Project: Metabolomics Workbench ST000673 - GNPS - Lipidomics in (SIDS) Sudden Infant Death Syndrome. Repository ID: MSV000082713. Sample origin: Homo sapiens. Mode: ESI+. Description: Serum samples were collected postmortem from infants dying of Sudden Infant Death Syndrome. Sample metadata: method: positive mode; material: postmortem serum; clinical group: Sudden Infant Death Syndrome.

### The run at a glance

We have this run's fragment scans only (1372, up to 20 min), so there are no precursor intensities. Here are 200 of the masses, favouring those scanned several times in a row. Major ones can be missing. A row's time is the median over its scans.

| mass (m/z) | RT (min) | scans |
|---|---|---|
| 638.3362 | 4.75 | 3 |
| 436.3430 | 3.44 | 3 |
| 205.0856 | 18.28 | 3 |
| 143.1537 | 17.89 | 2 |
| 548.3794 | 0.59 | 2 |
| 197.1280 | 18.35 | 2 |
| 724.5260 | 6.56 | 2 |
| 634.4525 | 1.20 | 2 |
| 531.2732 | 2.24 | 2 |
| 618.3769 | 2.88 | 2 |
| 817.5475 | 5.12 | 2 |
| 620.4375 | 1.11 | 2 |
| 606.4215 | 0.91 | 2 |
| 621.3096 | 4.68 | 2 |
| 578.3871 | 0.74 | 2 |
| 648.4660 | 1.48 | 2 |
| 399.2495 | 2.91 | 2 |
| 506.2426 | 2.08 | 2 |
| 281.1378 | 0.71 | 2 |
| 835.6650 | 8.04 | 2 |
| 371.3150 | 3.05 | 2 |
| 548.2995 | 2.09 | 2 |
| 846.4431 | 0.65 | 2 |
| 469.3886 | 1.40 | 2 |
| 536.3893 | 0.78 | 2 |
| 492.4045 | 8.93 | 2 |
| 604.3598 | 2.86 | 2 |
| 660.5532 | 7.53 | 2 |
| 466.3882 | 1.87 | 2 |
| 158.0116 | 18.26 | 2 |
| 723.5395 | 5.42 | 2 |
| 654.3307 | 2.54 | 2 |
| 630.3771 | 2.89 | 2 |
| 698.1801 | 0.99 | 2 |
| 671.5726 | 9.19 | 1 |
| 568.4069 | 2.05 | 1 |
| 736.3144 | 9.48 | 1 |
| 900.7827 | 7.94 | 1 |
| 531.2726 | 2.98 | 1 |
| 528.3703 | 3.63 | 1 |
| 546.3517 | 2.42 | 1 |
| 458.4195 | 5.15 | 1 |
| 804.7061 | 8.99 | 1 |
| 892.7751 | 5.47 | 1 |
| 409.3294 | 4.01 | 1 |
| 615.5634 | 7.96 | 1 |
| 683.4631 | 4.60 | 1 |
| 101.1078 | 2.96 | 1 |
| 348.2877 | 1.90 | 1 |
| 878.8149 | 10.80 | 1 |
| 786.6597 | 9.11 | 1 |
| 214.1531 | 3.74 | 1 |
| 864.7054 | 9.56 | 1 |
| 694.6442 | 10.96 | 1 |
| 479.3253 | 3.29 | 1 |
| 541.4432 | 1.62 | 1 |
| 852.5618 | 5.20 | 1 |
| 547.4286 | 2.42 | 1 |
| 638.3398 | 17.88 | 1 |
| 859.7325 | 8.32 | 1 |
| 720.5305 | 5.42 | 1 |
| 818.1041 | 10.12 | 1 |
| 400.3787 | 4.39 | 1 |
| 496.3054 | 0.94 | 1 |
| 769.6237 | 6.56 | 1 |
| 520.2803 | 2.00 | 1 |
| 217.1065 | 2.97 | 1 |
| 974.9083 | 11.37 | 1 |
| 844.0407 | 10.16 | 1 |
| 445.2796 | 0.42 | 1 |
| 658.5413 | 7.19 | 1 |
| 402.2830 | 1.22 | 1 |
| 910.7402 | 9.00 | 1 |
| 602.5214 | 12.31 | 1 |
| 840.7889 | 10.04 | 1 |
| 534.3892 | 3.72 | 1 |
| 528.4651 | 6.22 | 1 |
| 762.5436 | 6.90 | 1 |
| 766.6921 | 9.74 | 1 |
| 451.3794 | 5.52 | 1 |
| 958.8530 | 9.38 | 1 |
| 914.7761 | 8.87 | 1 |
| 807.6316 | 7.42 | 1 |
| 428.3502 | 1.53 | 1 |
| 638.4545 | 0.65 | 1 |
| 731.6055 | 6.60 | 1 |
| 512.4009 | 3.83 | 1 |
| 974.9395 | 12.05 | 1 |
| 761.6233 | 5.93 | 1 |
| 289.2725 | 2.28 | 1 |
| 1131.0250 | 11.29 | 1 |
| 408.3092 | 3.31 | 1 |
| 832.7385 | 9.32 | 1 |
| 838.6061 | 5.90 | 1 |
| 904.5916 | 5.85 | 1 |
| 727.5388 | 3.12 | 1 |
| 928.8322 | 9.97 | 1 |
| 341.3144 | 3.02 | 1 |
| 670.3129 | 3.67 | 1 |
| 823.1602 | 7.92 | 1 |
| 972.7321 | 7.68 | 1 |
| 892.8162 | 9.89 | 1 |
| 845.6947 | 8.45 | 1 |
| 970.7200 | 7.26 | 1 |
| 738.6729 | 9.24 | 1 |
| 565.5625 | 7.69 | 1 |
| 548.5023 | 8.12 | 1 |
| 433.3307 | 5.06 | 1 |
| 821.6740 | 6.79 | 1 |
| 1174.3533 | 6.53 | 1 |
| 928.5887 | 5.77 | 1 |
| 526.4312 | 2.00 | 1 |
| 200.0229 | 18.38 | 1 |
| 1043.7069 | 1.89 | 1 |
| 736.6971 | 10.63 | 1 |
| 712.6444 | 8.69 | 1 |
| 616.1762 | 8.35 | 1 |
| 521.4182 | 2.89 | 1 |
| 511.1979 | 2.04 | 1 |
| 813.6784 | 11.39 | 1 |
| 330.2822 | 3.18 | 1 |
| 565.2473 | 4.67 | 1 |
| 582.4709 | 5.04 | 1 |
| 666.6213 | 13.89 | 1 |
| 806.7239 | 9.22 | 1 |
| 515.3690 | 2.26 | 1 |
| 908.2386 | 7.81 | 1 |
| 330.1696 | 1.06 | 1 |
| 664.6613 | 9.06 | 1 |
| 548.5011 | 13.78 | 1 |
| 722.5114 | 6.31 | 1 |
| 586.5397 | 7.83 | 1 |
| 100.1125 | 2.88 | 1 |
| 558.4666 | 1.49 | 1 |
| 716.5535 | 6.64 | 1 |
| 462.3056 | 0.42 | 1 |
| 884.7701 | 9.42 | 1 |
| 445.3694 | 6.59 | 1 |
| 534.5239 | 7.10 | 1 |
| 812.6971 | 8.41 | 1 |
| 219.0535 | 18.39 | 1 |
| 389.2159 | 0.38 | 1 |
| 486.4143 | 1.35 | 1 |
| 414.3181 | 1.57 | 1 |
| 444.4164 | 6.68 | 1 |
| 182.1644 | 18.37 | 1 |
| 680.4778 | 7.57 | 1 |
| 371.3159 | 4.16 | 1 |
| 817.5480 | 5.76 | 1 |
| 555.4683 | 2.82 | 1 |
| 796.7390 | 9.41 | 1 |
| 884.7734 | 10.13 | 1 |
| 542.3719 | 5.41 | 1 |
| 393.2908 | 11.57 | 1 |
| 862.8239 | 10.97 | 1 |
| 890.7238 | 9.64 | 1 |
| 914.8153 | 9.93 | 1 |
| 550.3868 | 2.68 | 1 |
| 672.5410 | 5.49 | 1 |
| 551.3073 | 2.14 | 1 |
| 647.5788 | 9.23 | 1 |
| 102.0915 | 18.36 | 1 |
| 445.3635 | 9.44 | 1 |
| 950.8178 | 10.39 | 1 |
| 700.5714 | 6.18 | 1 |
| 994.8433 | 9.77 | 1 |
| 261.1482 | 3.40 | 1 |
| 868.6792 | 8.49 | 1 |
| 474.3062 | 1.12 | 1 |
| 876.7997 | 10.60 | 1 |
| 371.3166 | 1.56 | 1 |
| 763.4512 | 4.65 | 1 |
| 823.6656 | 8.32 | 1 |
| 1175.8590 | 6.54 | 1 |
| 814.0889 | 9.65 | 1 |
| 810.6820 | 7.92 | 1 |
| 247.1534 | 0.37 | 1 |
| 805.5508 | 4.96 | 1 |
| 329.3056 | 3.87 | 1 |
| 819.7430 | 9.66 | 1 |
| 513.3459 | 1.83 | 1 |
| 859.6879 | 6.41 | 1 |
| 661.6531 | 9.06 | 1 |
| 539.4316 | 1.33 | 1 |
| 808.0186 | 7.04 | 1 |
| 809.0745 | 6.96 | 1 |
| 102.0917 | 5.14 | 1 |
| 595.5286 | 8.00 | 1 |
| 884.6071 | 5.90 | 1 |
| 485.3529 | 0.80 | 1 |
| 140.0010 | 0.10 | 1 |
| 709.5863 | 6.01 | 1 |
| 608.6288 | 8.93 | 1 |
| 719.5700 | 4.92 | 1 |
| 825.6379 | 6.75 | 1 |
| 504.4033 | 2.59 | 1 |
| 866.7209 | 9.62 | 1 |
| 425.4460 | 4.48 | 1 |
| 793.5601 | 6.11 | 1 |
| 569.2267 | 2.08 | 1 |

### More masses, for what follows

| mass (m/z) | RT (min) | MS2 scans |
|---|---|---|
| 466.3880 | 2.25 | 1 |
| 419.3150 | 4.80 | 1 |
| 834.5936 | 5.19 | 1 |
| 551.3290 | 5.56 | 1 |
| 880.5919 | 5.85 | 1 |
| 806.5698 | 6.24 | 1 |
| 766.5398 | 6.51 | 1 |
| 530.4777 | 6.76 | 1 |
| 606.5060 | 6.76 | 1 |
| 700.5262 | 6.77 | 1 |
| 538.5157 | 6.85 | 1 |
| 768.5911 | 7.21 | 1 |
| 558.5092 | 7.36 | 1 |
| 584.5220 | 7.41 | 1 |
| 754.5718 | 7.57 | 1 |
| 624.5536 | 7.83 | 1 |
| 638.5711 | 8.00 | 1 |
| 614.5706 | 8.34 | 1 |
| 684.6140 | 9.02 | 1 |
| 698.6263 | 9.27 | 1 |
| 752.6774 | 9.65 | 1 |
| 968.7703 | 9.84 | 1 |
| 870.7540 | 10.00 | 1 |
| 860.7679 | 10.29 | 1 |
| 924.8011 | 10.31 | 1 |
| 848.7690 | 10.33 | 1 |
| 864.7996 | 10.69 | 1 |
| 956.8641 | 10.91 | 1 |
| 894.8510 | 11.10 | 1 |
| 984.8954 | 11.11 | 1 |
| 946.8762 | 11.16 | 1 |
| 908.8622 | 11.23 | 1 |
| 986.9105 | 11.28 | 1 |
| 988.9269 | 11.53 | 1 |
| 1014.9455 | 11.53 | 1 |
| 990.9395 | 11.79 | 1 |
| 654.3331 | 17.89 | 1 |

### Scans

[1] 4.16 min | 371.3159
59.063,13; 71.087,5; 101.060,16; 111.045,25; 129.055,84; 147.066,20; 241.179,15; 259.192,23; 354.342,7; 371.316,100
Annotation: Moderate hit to Di(2-ethylhexyl) adipate, CCCCC(CC)COC(=O)CCCCC(=O)OCC(CC)CCCC; C22H42O4 as [M+H]+. The formula is firmer than the structure.

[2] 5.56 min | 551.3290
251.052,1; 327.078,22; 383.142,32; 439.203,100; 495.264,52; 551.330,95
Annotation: Tentatively bis(2,4-ditert-butylphenyl) phenyl phosphate, CC(C)(C)c1ccc(OP(=O)(Oc2ccccc2)Oc2ccc(C(C)(C)C)cc2C(C)(C)C)c(C(C)(C)C)c1 (C34H47O4P, [M+H]+). Confidence 0.55. Class: Organic phosphoric acids and derivatives.
Candidates for C34H47O4P [M+H]+, with the chance of each: bis(2,4-ditert-butylphenyl) phenyl phosphate, CC(C)(C)c1ccc(OP(=O)(Oc2ccccc2)Oc2ccc(C(C)(C)C)cc2C(C)(C)C)c(C(C)(C)C)c1 55% | none of these 45%

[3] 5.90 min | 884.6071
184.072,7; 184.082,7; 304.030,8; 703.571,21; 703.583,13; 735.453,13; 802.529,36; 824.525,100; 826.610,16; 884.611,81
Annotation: Tentatively the lipid Hex2Cer 34:1;O2 (C46H87NO13, [M+Na]+). This ion alone may not settle the call. Confidence 0.59.

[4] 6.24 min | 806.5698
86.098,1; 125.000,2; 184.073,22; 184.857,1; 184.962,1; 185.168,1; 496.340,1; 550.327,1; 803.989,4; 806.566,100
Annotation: PC 38:6, C46H80NO8P, [M+H]+; phosphatidylcholine by its class-specific fragments.

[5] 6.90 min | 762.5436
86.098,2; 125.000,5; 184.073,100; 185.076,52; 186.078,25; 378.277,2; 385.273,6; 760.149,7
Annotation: Level 3: PC O-36:7 | C44H76NO7P | [M+H]+.

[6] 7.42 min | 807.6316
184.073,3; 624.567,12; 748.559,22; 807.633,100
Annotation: Lipid SM 40:2;O2 (C45H89N2O6P, [M+Na]+); chains and positions are not fixed. Confidence 0.99.

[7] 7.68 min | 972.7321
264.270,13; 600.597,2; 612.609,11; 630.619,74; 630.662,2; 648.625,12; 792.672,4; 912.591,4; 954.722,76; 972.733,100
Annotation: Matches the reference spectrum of Hex2Cer 18:1;O2/24:1: C54H101NO13, ion [M+H]+.

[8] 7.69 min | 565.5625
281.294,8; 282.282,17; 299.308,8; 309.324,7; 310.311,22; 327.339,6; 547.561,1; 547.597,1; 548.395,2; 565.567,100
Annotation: [M+H]+ of C36H72N2O2; probably N-[2-(hexadecanoylamino)ethyl]octadecanamide, CCCCCCCCCCCCCCCCCC(=O)NCCNC(=O)CCCCCCCCCCCCCCC or a near isomer. Confidence 0.73.

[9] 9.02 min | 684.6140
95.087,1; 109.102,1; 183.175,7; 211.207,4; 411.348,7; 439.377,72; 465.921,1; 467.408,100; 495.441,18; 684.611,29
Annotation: [M+NH4]+ of TG 38:0, C41H78O6 (rule-based lipid annotation). Sum composition; the individual chains are not resolved.

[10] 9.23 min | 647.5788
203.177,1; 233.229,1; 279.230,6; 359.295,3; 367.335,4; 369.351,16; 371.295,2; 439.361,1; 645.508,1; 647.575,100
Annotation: Tentatively the lipid CE 18:3 (C45H74O2, [M+H]+). Confidence 0.51.

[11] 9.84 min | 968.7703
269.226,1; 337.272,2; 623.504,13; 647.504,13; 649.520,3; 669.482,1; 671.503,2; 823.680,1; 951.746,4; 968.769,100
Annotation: Level 3: TG 60:12 | C63H98O6 | [M+NH4]+.

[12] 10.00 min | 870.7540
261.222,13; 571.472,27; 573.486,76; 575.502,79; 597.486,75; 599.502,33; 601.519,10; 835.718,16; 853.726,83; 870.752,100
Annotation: triacylglycerol; TG 52:5; C55H96O6; [M+NH4]+.

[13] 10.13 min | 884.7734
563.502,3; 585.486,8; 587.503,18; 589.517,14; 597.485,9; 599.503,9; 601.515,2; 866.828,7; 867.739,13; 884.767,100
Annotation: Level 3: TG 53:5 | C56H98O6 | [M+NH4]+.

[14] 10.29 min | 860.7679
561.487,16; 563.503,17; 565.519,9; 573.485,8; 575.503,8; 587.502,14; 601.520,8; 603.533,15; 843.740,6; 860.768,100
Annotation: [M+NH4]+ of TG 51:3, C54H98O6 (rule-based lipid annotation). Only the total of carbons and double bonds is known.

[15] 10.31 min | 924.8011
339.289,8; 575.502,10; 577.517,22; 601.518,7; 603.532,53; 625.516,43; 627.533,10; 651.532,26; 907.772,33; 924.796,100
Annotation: Level 3: TG 56:6 | C59H102O6 | [M+NH4]+.

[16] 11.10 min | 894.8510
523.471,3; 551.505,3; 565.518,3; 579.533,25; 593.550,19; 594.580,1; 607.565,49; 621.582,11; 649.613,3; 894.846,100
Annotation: Level 3: TG 53:0 | C56H108O6 | [M+NH4]+.

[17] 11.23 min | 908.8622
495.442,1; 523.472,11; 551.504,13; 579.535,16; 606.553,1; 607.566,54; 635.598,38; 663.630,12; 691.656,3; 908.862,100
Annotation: [M+NH4]+ of TG 54:0, C57H110O6 (rule-based lipid annotation).

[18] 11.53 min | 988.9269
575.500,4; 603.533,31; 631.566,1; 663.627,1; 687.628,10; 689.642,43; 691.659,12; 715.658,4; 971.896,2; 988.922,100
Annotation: Level 3: TG 60:2 | C63H118O6 | [M+NH4]+.

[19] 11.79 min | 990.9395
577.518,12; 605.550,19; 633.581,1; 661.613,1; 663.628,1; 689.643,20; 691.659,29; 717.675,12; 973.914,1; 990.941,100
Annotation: triacylglycerol; TG 60:1; C63H120O6; [M+NH4]+.

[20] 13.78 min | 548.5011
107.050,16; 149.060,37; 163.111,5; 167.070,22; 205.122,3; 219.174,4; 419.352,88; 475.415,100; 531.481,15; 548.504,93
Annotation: [M+NH4]+ of C35H62O3; probably Irganox 1076, CCCCCCCCCCCCCCCCCCOC(=O)CCc1cc(C(C)(C)C)c(O)c(C(C)(C)C)c1 or a near isomer. Confidence 0.87.
Candidates for C35H62O3 [M+NH4]+, with the chance of each: Irganox 1076, CCCCCCCCCCCCCCCCCCOC(=O)CCc1cc(C(C)(C)C)c(O)c(C(C)(C)C)c1 39% | octadecyl 3-(2,3-ditert-butyl-4-hydroxyphenyl)propanoate, CCCCCCCCCCCCCCCCCCOC(=O)CCc1ccc(O)c(C(C)(C)C)c1C(C)(C)C 3% | none of these 58%

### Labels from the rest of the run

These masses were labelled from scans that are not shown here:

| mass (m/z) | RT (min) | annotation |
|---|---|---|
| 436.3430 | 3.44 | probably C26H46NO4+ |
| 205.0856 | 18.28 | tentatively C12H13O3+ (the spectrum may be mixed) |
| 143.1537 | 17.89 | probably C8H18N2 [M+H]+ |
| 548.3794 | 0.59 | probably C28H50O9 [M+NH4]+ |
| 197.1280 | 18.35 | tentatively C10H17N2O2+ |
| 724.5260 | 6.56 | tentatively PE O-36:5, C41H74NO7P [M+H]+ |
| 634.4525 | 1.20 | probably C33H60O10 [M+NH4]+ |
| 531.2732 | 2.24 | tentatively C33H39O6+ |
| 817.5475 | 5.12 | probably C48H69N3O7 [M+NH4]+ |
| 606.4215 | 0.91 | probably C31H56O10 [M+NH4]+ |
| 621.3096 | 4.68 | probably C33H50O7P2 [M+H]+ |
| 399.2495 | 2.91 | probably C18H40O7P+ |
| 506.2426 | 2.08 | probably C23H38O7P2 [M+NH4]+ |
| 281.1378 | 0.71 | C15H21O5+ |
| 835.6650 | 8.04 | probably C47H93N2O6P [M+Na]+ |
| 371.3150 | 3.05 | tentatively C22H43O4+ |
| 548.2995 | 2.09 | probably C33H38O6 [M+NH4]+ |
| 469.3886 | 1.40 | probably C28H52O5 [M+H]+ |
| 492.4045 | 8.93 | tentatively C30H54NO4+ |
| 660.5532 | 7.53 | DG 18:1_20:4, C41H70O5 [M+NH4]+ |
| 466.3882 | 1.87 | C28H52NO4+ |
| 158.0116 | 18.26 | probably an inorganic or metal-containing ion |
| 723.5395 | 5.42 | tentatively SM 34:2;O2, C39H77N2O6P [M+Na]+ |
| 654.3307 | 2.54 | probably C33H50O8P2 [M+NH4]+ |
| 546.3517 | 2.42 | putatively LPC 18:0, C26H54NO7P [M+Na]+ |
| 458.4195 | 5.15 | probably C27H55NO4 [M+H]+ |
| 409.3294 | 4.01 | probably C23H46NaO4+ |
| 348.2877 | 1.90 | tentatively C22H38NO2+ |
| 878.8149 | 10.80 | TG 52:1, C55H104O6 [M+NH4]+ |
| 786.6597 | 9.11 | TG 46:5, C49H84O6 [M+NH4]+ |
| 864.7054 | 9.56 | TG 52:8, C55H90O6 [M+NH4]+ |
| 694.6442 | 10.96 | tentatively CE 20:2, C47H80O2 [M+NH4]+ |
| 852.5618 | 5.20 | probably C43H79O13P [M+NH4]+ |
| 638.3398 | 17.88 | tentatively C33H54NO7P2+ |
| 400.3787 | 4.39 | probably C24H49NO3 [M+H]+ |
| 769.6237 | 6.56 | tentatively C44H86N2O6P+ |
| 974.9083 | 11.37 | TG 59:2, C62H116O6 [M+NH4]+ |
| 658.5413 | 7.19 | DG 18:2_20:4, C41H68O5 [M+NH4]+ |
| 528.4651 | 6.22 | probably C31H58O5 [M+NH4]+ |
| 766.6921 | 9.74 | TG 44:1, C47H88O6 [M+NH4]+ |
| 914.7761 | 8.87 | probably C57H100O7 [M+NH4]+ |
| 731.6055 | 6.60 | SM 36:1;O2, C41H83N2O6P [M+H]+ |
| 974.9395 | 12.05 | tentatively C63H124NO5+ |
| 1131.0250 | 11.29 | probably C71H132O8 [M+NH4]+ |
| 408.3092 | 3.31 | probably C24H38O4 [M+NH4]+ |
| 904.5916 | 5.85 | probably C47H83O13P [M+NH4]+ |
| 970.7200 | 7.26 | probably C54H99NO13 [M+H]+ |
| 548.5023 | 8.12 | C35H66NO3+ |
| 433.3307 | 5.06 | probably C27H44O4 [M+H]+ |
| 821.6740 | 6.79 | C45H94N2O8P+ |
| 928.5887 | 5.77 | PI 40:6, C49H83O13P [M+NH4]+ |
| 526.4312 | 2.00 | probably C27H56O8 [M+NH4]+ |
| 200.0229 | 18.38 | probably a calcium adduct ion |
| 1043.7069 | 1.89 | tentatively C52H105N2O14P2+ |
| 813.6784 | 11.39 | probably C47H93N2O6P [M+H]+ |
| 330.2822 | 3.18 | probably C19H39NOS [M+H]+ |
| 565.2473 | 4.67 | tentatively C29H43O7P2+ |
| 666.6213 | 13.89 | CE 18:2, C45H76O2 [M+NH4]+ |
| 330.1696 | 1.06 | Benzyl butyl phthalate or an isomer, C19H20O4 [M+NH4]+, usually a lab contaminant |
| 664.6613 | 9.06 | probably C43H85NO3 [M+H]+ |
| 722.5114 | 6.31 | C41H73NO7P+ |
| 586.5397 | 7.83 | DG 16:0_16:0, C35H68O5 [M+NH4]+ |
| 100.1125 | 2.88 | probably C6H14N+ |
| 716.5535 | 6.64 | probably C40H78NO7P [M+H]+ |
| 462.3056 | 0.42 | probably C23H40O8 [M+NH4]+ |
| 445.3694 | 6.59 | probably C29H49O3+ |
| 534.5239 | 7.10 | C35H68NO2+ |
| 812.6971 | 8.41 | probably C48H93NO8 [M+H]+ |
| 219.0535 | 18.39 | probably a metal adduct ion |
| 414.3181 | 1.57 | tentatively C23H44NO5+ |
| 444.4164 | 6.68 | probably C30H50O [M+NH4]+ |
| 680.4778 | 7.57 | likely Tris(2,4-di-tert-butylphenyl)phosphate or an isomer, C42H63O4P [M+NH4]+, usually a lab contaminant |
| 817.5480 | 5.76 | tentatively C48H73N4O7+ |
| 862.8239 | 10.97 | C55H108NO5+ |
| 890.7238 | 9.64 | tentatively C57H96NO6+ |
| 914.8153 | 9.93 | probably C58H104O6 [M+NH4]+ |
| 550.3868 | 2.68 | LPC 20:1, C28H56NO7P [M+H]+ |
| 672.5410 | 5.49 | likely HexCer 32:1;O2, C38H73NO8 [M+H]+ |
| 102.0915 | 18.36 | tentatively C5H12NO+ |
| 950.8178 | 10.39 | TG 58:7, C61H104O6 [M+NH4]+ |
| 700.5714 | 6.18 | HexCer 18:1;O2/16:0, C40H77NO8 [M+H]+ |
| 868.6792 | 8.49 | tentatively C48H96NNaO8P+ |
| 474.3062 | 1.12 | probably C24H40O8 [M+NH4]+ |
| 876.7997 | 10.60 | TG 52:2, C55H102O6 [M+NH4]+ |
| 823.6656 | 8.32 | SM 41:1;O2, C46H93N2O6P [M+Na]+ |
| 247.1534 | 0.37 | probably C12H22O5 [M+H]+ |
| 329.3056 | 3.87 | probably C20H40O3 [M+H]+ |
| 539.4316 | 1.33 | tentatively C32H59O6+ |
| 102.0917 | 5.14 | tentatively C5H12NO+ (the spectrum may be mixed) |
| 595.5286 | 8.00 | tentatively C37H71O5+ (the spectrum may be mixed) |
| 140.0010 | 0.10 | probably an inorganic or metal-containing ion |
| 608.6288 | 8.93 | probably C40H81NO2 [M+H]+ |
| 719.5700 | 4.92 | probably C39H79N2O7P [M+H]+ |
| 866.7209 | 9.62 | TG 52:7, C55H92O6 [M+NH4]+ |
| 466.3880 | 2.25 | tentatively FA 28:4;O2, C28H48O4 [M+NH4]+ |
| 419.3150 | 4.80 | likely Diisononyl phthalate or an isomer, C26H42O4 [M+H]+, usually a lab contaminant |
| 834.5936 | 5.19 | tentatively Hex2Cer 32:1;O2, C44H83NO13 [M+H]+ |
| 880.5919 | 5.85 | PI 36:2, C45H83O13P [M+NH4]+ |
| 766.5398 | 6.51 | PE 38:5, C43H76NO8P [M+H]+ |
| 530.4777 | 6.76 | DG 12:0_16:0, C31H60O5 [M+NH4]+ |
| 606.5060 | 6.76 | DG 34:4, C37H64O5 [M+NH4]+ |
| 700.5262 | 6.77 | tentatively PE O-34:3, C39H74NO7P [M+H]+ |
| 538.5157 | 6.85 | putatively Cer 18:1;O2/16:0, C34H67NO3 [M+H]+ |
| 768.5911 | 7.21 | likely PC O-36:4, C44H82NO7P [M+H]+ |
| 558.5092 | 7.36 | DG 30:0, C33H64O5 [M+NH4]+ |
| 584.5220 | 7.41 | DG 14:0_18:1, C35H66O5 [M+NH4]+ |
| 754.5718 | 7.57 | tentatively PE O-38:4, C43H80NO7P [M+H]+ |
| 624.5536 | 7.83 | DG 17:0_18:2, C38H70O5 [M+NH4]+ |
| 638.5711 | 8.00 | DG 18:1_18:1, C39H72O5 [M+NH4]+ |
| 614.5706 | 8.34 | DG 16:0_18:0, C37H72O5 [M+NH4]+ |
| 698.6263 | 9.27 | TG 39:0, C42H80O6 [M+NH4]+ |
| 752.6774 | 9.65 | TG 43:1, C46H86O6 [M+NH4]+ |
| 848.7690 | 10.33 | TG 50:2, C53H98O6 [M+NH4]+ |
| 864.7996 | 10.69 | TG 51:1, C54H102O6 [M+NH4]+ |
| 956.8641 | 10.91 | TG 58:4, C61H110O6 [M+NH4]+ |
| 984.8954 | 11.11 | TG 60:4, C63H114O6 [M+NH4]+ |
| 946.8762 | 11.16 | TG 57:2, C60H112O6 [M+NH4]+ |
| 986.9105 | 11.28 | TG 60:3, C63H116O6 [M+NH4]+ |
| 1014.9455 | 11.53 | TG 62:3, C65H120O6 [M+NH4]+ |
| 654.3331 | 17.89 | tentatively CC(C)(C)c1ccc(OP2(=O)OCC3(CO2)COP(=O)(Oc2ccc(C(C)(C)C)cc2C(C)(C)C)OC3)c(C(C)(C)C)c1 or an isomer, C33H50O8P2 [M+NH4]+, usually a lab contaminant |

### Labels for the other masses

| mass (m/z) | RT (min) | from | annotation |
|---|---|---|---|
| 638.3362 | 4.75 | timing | probably [M+NH4]+ of the molecule that gives 621.3096 (C33H50O7P2) |
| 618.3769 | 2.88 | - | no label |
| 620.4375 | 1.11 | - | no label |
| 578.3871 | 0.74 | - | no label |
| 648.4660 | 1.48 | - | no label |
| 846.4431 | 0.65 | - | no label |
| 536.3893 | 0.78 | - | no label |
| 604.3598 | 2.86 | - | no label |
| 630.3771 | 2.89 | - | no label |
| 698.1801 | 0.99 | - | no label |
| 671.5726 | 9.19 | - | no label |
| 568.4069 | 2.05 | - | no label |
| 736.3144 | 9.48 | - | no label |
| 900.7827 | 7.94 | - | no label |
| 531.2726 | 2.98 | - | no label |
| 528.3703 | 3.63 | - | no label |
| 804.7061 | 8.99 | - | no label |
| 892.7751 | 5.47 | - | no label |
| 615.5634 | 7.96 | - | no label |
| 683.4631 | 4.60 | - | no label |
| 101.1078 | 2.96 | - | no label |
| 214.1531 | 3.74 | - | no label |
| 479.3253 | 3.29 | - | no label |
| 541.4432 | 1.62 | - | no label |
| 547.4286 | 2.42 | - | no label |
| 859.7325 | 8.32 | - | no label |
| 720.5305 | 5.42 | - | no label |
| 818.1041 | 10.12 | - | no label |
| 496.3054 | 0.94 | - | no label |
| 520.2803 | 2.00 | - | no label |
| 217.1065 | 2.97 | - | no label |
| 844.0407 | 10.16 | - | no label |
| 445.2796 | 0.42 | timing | probably [M+H]+ of the molecule that gives 462.3056 (C23H40O8) |
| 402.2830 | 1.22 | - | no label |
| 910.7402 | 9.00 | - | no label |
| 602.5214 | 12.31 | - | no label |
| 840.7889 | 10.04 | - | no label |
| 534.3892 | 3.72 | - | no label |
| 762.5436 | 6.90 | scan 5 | PC O-36:7, C44H76NO7P [M+H]+ |
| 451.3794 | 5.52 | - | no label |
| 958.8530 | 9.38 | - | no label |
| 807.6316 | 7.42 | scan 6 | SM 40:2;O2, C45H89N2O6P [M+Na]+ |
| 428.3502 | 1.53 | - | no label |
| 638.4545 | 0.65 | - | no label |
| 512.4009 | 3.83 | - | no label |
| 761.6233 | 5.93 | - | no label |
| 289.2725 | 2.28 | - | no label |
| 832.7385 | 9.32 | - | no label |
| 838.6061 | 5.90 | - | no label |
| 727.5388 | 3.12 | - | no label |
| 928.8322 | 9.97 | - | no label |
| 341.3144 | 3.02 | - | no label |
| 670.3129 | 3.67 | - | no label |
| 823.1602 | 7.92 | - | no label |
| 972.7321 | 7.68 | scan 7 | putatively Hex2Cer 18:1;O2/24:1, C54H101NO13 [M+H]+ |
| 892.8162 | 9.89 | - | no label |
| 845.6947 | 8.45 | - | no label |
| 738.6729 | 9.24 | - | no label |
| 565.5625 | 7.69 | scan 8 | likely N-[2-(hexadecanoylamino)ethyl]octadecanamide or an isomer, C36H72N2O2 [M+H]+, usually a lab contaminant |
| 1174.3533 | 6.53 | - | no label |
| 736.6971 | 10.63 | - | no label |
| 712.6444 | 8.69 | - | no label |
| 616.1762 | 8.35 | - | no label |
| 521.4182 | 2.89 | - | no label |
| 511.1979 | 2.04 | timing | probably [M+Na]+ of the molecule that gives 506.2426 (C23H38O7P2) |
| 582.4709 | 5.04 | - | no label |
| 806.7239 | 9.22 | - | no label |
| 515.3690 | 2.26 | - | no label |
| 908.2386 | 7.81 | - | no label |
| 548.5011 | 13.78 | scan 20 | likely Irganox 1076 or an isomer, C35H62O3 [M+NH4]+, usually a lab contaminant |
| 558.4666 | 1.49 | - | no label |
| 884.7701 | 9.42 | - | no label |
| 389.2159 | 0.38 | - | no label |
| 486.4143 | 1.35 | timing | probably [M+NH4]+ of the molecule that gives 469.3886 (C28H52O5) |
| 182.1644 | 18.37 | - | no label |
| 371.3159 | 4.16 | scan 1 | tentatively Di(2-ethylhexyl) adipate or an isomer, C22H42O4 [M+H]+, usually a lab contaminant |
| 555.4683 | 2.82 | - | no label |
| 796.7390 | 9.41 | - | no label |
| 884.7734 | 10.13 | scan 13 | TG 53:5, C56H98O6 [M+NH4]+ |
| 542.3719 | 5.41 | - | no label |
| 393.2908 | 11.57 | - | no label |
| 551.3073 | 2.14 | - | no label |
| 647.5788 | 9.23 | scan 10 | tentatively CE 18:3, C45H74O2 [M+H]+ |
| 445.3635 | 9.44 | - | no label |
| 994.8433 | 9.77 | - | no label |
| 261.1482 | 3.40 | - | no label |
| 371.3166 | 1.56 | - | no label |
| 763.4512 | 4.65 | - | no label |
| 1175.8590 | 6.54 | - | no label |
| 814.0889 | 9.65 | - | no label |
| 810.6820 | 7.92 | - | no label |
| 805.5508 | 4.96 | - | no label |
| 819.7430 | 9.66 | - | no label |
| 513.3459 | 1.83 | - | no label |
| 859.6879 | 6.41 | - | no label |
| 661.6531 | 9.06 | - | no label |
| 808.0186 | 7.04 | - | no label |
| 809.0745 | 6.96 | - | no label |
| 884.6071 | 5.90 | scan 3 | tentatively Hex2Cer 34:1;O2, C46H87NO13 [M+Na]+ |
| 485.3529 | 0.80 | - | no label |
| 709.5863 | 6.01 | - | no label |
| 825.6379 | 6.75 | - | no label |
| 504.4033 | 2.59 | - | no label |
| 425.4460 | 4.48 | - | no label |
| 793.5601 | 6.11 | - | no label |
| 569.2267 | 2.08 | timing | probably [M+K]+ of the molecule that gives 548.2995 (C33H38O6) |
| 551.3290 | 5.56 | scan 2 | tentatively bis(2,4-ditert-butylphenyl) phenyl phosphate, C34H47O4P [M+H]+, usually a lab contaminant |
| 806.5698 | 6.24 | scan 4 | PC 38:6, C46H80NO8P [M+H]+ |
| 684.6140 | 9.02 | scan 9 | TG 38:0, C41H78O6 [M+NH4]+ |
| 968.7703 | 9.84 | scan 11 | TG 60:12, C63H98O6 [M+NH4]+ |
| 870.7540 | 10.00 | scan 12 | TG 52:5, C55H96O6 [M+NH4]+ |
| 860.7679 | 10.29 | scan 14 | TG 51:3, C54H98O6 [M+NH4]+ |
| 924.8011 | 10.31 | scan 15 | TG 56:6, C59H102O6 [M+NH4]+ |
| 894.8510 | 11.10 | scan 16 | TG 53:0, C56H108O6 [M+NH4]+ |
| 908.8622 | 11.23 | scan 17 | TG 54:0, C57H110O6 [M+NH4]+ |
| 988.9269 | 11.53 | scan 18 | TG 60:2, C63H118O6 [M+NH4]+ |
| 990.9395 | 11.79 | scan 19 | TG 60:1, C63H120O6 [M+NH4]+ |

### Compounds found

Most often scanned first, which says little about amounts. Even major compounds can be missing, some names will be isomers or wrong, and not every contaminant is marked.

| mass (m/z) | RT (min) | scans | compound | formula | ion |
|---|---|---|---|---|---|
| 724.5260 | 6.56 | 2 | tentatively PE O-36:5 | C41H74NO7P | [M+H]+ |
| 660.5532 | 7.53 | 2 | DG 18:1_20:4 | C41H70O5 | [M+NH4]+ |
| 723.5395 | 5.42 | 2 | tentatively SM 34:2;O2 | C39H77N2O6P | [M+Na]+ |
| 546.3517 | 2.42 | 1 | putatively LPC 18:0 | C26H54NO7P | [M+Na]+ |
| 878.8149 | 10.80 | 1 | TG 52:1 | C55H104O6 | [M+NH4]+ |
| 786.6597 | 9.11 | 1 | TG 46:5 | C49H84O6 | [M+NH4]+ |
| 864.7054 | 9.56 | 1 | TG 52:8 | C55H90O6 | [M+NH4]+ |
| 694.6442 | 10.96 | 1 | tentatively CE 20:2 | C47H80O2 | [M+NH4]+ |
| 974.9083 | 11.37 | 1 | TG 59:2 | C62H116O6 | [M+NH4]+ |
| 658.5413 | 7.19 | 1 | DG 18:2_20:4 | C41H68O5 | [M+NH4]+ |
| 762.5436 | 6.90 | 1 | PC O-36:7 | C44H76NO7P | [M+H]+ |
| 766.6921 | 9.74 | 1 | TG 44:1 | C47H88O6 | [M+NH4]+ |
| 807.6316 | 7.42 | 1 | SM 40:2;O2 | C45H89N2O6P | [M+Na]+ |
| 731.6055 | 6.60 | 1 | SM 36:1;O2 | C41H83N2O6P | [M+H]+ |
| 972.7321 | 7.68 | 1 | putatively Hex2Cer 18:1;O2/24:1 | C54H101NO13 | [M+H]+ |
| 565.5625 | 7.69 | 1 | likely N-[2-(hexadecanoylamino)ethyl]octadecanamide or an isomer, usually a lab contaminant | C36H72N2O2 | [M+H]+ |
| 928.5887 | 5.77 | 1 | PI 40:6 | C49H83O13P | [M+NH4]+ |
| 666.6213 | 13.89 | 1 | CE 18:2 | C45H76O2 | [M+NH4]+ |
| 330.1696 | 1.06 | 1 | Benzyl butyl phthalate or an isomer, usually a lab contaminant | C19H20O4 | [M+NH4]+ |
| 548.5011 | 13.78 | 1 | likely Irganox 1076 or an isomer, usually a lab contaminant | C35H62O3 | [M+NH4]+ |
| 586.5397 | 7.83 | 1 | DG 16:0_16:0 | C35H68O5 | [M+NH4]+ |
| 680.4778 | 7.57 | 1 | likely Tris(2,4-di-tert-butylphenyl)phosphate or an isomer, usually a lab contaminant | C42H63O4P | [M+NH4]+ |
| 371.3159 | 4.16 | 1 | tentatively Di(2-ethylhexyl) adipate or an isomer, usually a lab contaminant | C22H42O4 | [M+H]+ |
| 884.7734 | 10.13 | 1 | TG 53:5 | C56H98O6 | [M+NH4]+ |
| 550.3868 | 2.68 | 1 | LPC 20:1 | C28H56NO7P | [M+H]+ |
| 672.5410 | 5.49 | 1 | likely HexCer 32:1;O2 | C38H73NO8 | [M+H]+ |
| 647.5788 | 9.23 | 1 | tentatively CE 18:3 | C45H74O2 | [M+H]+ |
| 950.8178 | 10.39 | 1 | TG 58:7 | C61H104O6 | [M+NH4]+ |
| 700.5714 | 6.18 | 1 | HexCer 18:1;O2/16:0 | C40H77NO8 | [M+H]+ |
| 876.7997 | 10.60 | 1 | TG 52:2 | C55H102O6 | [M+NH4]+ |
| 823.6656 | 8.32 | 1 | SM 41:1;O2 | C46H93N2O6P | [M+Na]+ |
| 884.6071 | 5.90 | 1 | tentatively Hex2Cer 34:1;O2 | C46H87NO13 | [M+Na]+ |
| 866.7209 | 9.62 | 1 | TG 52:7 | C55H92O6 | [M+NH4]+ |
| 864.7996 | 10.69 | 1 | TG 51:1 | C54H102O6 | [M+NH4]+ |
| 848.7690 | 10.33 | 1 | TG 50:2 | C53H98O6 | [M+NH4]+ |
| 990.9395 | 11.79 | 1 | TG 60:1 | C63H120O6 | [M+NH4]+ |
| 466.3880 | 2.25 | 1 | tentatively FA 28:4;O2 | C28H48O4 | [M+NH4]+ |
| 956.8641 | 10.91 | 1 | TG 58:4 | C61H110O6 | [M+NH4]+ |
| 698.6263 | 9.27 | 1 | TG 39:0 | C42H80O6 | [M+NH4]+ |
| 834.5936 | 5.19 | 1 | tentatively Hex2Cer 32:1;O2 | C44H83NO13 | [M+H]+ |
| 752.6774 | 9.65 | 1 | TG 43:1 | C46H86O6 | [M+NH4]+ |
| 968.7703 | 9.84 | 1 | TG 60:12 | C63H98O6 | [M+NH4]+ |
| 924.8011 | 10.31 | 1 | TG 56:6 | C59H102O6 | [M+NH4]+ |
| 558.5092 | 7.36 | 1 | DG 30:0 | C33H64O5 | [M+NH4]+ |
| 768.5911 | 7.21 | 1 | likely PC O-36:4 | C44H82NO7P | [M+H]+ |
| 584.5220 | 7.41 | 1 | DG 14:0_18:1 | C35H66O5 | [M+NH4]+ |
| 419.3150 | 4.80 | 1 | likely Diisononyl phthalate or an isomer, usually a lab contaminant | C26H42O4 | [M+H]+ |
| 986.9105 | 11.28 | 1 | TG 60:3 | C63H116O6 | [M+NH4]+ |
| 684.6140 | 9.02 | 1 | TG 38:0 | C41H78O6 | [M+NH4]+ |
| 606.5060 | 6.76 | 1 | DG 34:4 | C37H64O5 | [M+NH4]+ |
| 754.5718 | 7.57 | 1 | tentatively PE O-38:4 | C43H80NO7P | [M+H]+ |
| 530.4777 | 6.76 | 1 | DG 12:0_16:0 | C31H60O5 | [M+NH4]+ |
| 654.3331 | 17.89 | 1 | tentatively CC(C)(C)c1ccc(OP2(=O)OCC3(CO2)COP(=O)(Oc2ccc(C(C)(C)C)cc2C(C)(C)C)OC3)c(C(C)(C)C)c1 or an isomer, usually a lab contaminant | C33H50O8P2 | [M+NH4]+ |
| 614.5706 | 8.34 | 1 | DG 16:0_18:0 | C37H72O5 | [M+NH4]+ |
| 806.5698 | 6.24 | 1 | PC 38:6 | C46H80NO8P | [M+H]+ |
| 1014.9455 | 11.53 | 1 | TG 62:3 | C65H120O6 | [M+NH4]+ |
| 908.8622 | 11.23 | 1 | TG 54:0 | C57H110O6 | [M+NH4]+ |
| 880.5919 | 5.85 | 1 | PI 36:2 | C45H83O13P | [M+NH4]+ |
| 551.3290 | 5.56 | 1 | tentatively bis(2,4-ditert-butylphenyl) phenyl phosphate, usually a lab contaminant | C34H47O4P | [M+H]+ |
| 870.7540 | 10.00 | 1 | TG 52:5 | C55H96O6 | [M+NH4]+ |
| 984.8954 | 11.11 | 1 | TG 60:4 | C63H114O6 | [M+NH4]+ |
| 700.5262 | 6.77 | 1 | tentatively PE O-34:3 | C39H74NO7P | [M+H]+ |
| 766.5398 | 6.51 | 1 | PE 38:5 | C43H76NO8P | [M+H]+ |
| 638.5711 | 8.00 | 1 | DG 18:1_18:1 | C39H72O5 | [M+NH4]+ |
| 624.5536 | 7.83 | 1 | DG 17:0_18:2 | C38H70O5 | [M+NH4]+ |
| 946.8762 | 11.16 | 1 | TG 57:2 | C60H112O6 | [M+NH4]+ |
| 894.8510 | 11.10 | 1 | TG 53:0 | C56H108O6 | [M+NH4]+ |
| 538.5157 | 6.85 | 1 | putatively Cer 18:1;O2/16:0 | C34H67NO3 | [M+H]+ |
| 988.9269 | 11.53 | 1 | TG 60:2 | C63H118O6 | [M+NH4]+ |
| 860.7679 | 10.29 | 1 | TG 51:3 | C54H98O6 | [M+NH4]+ |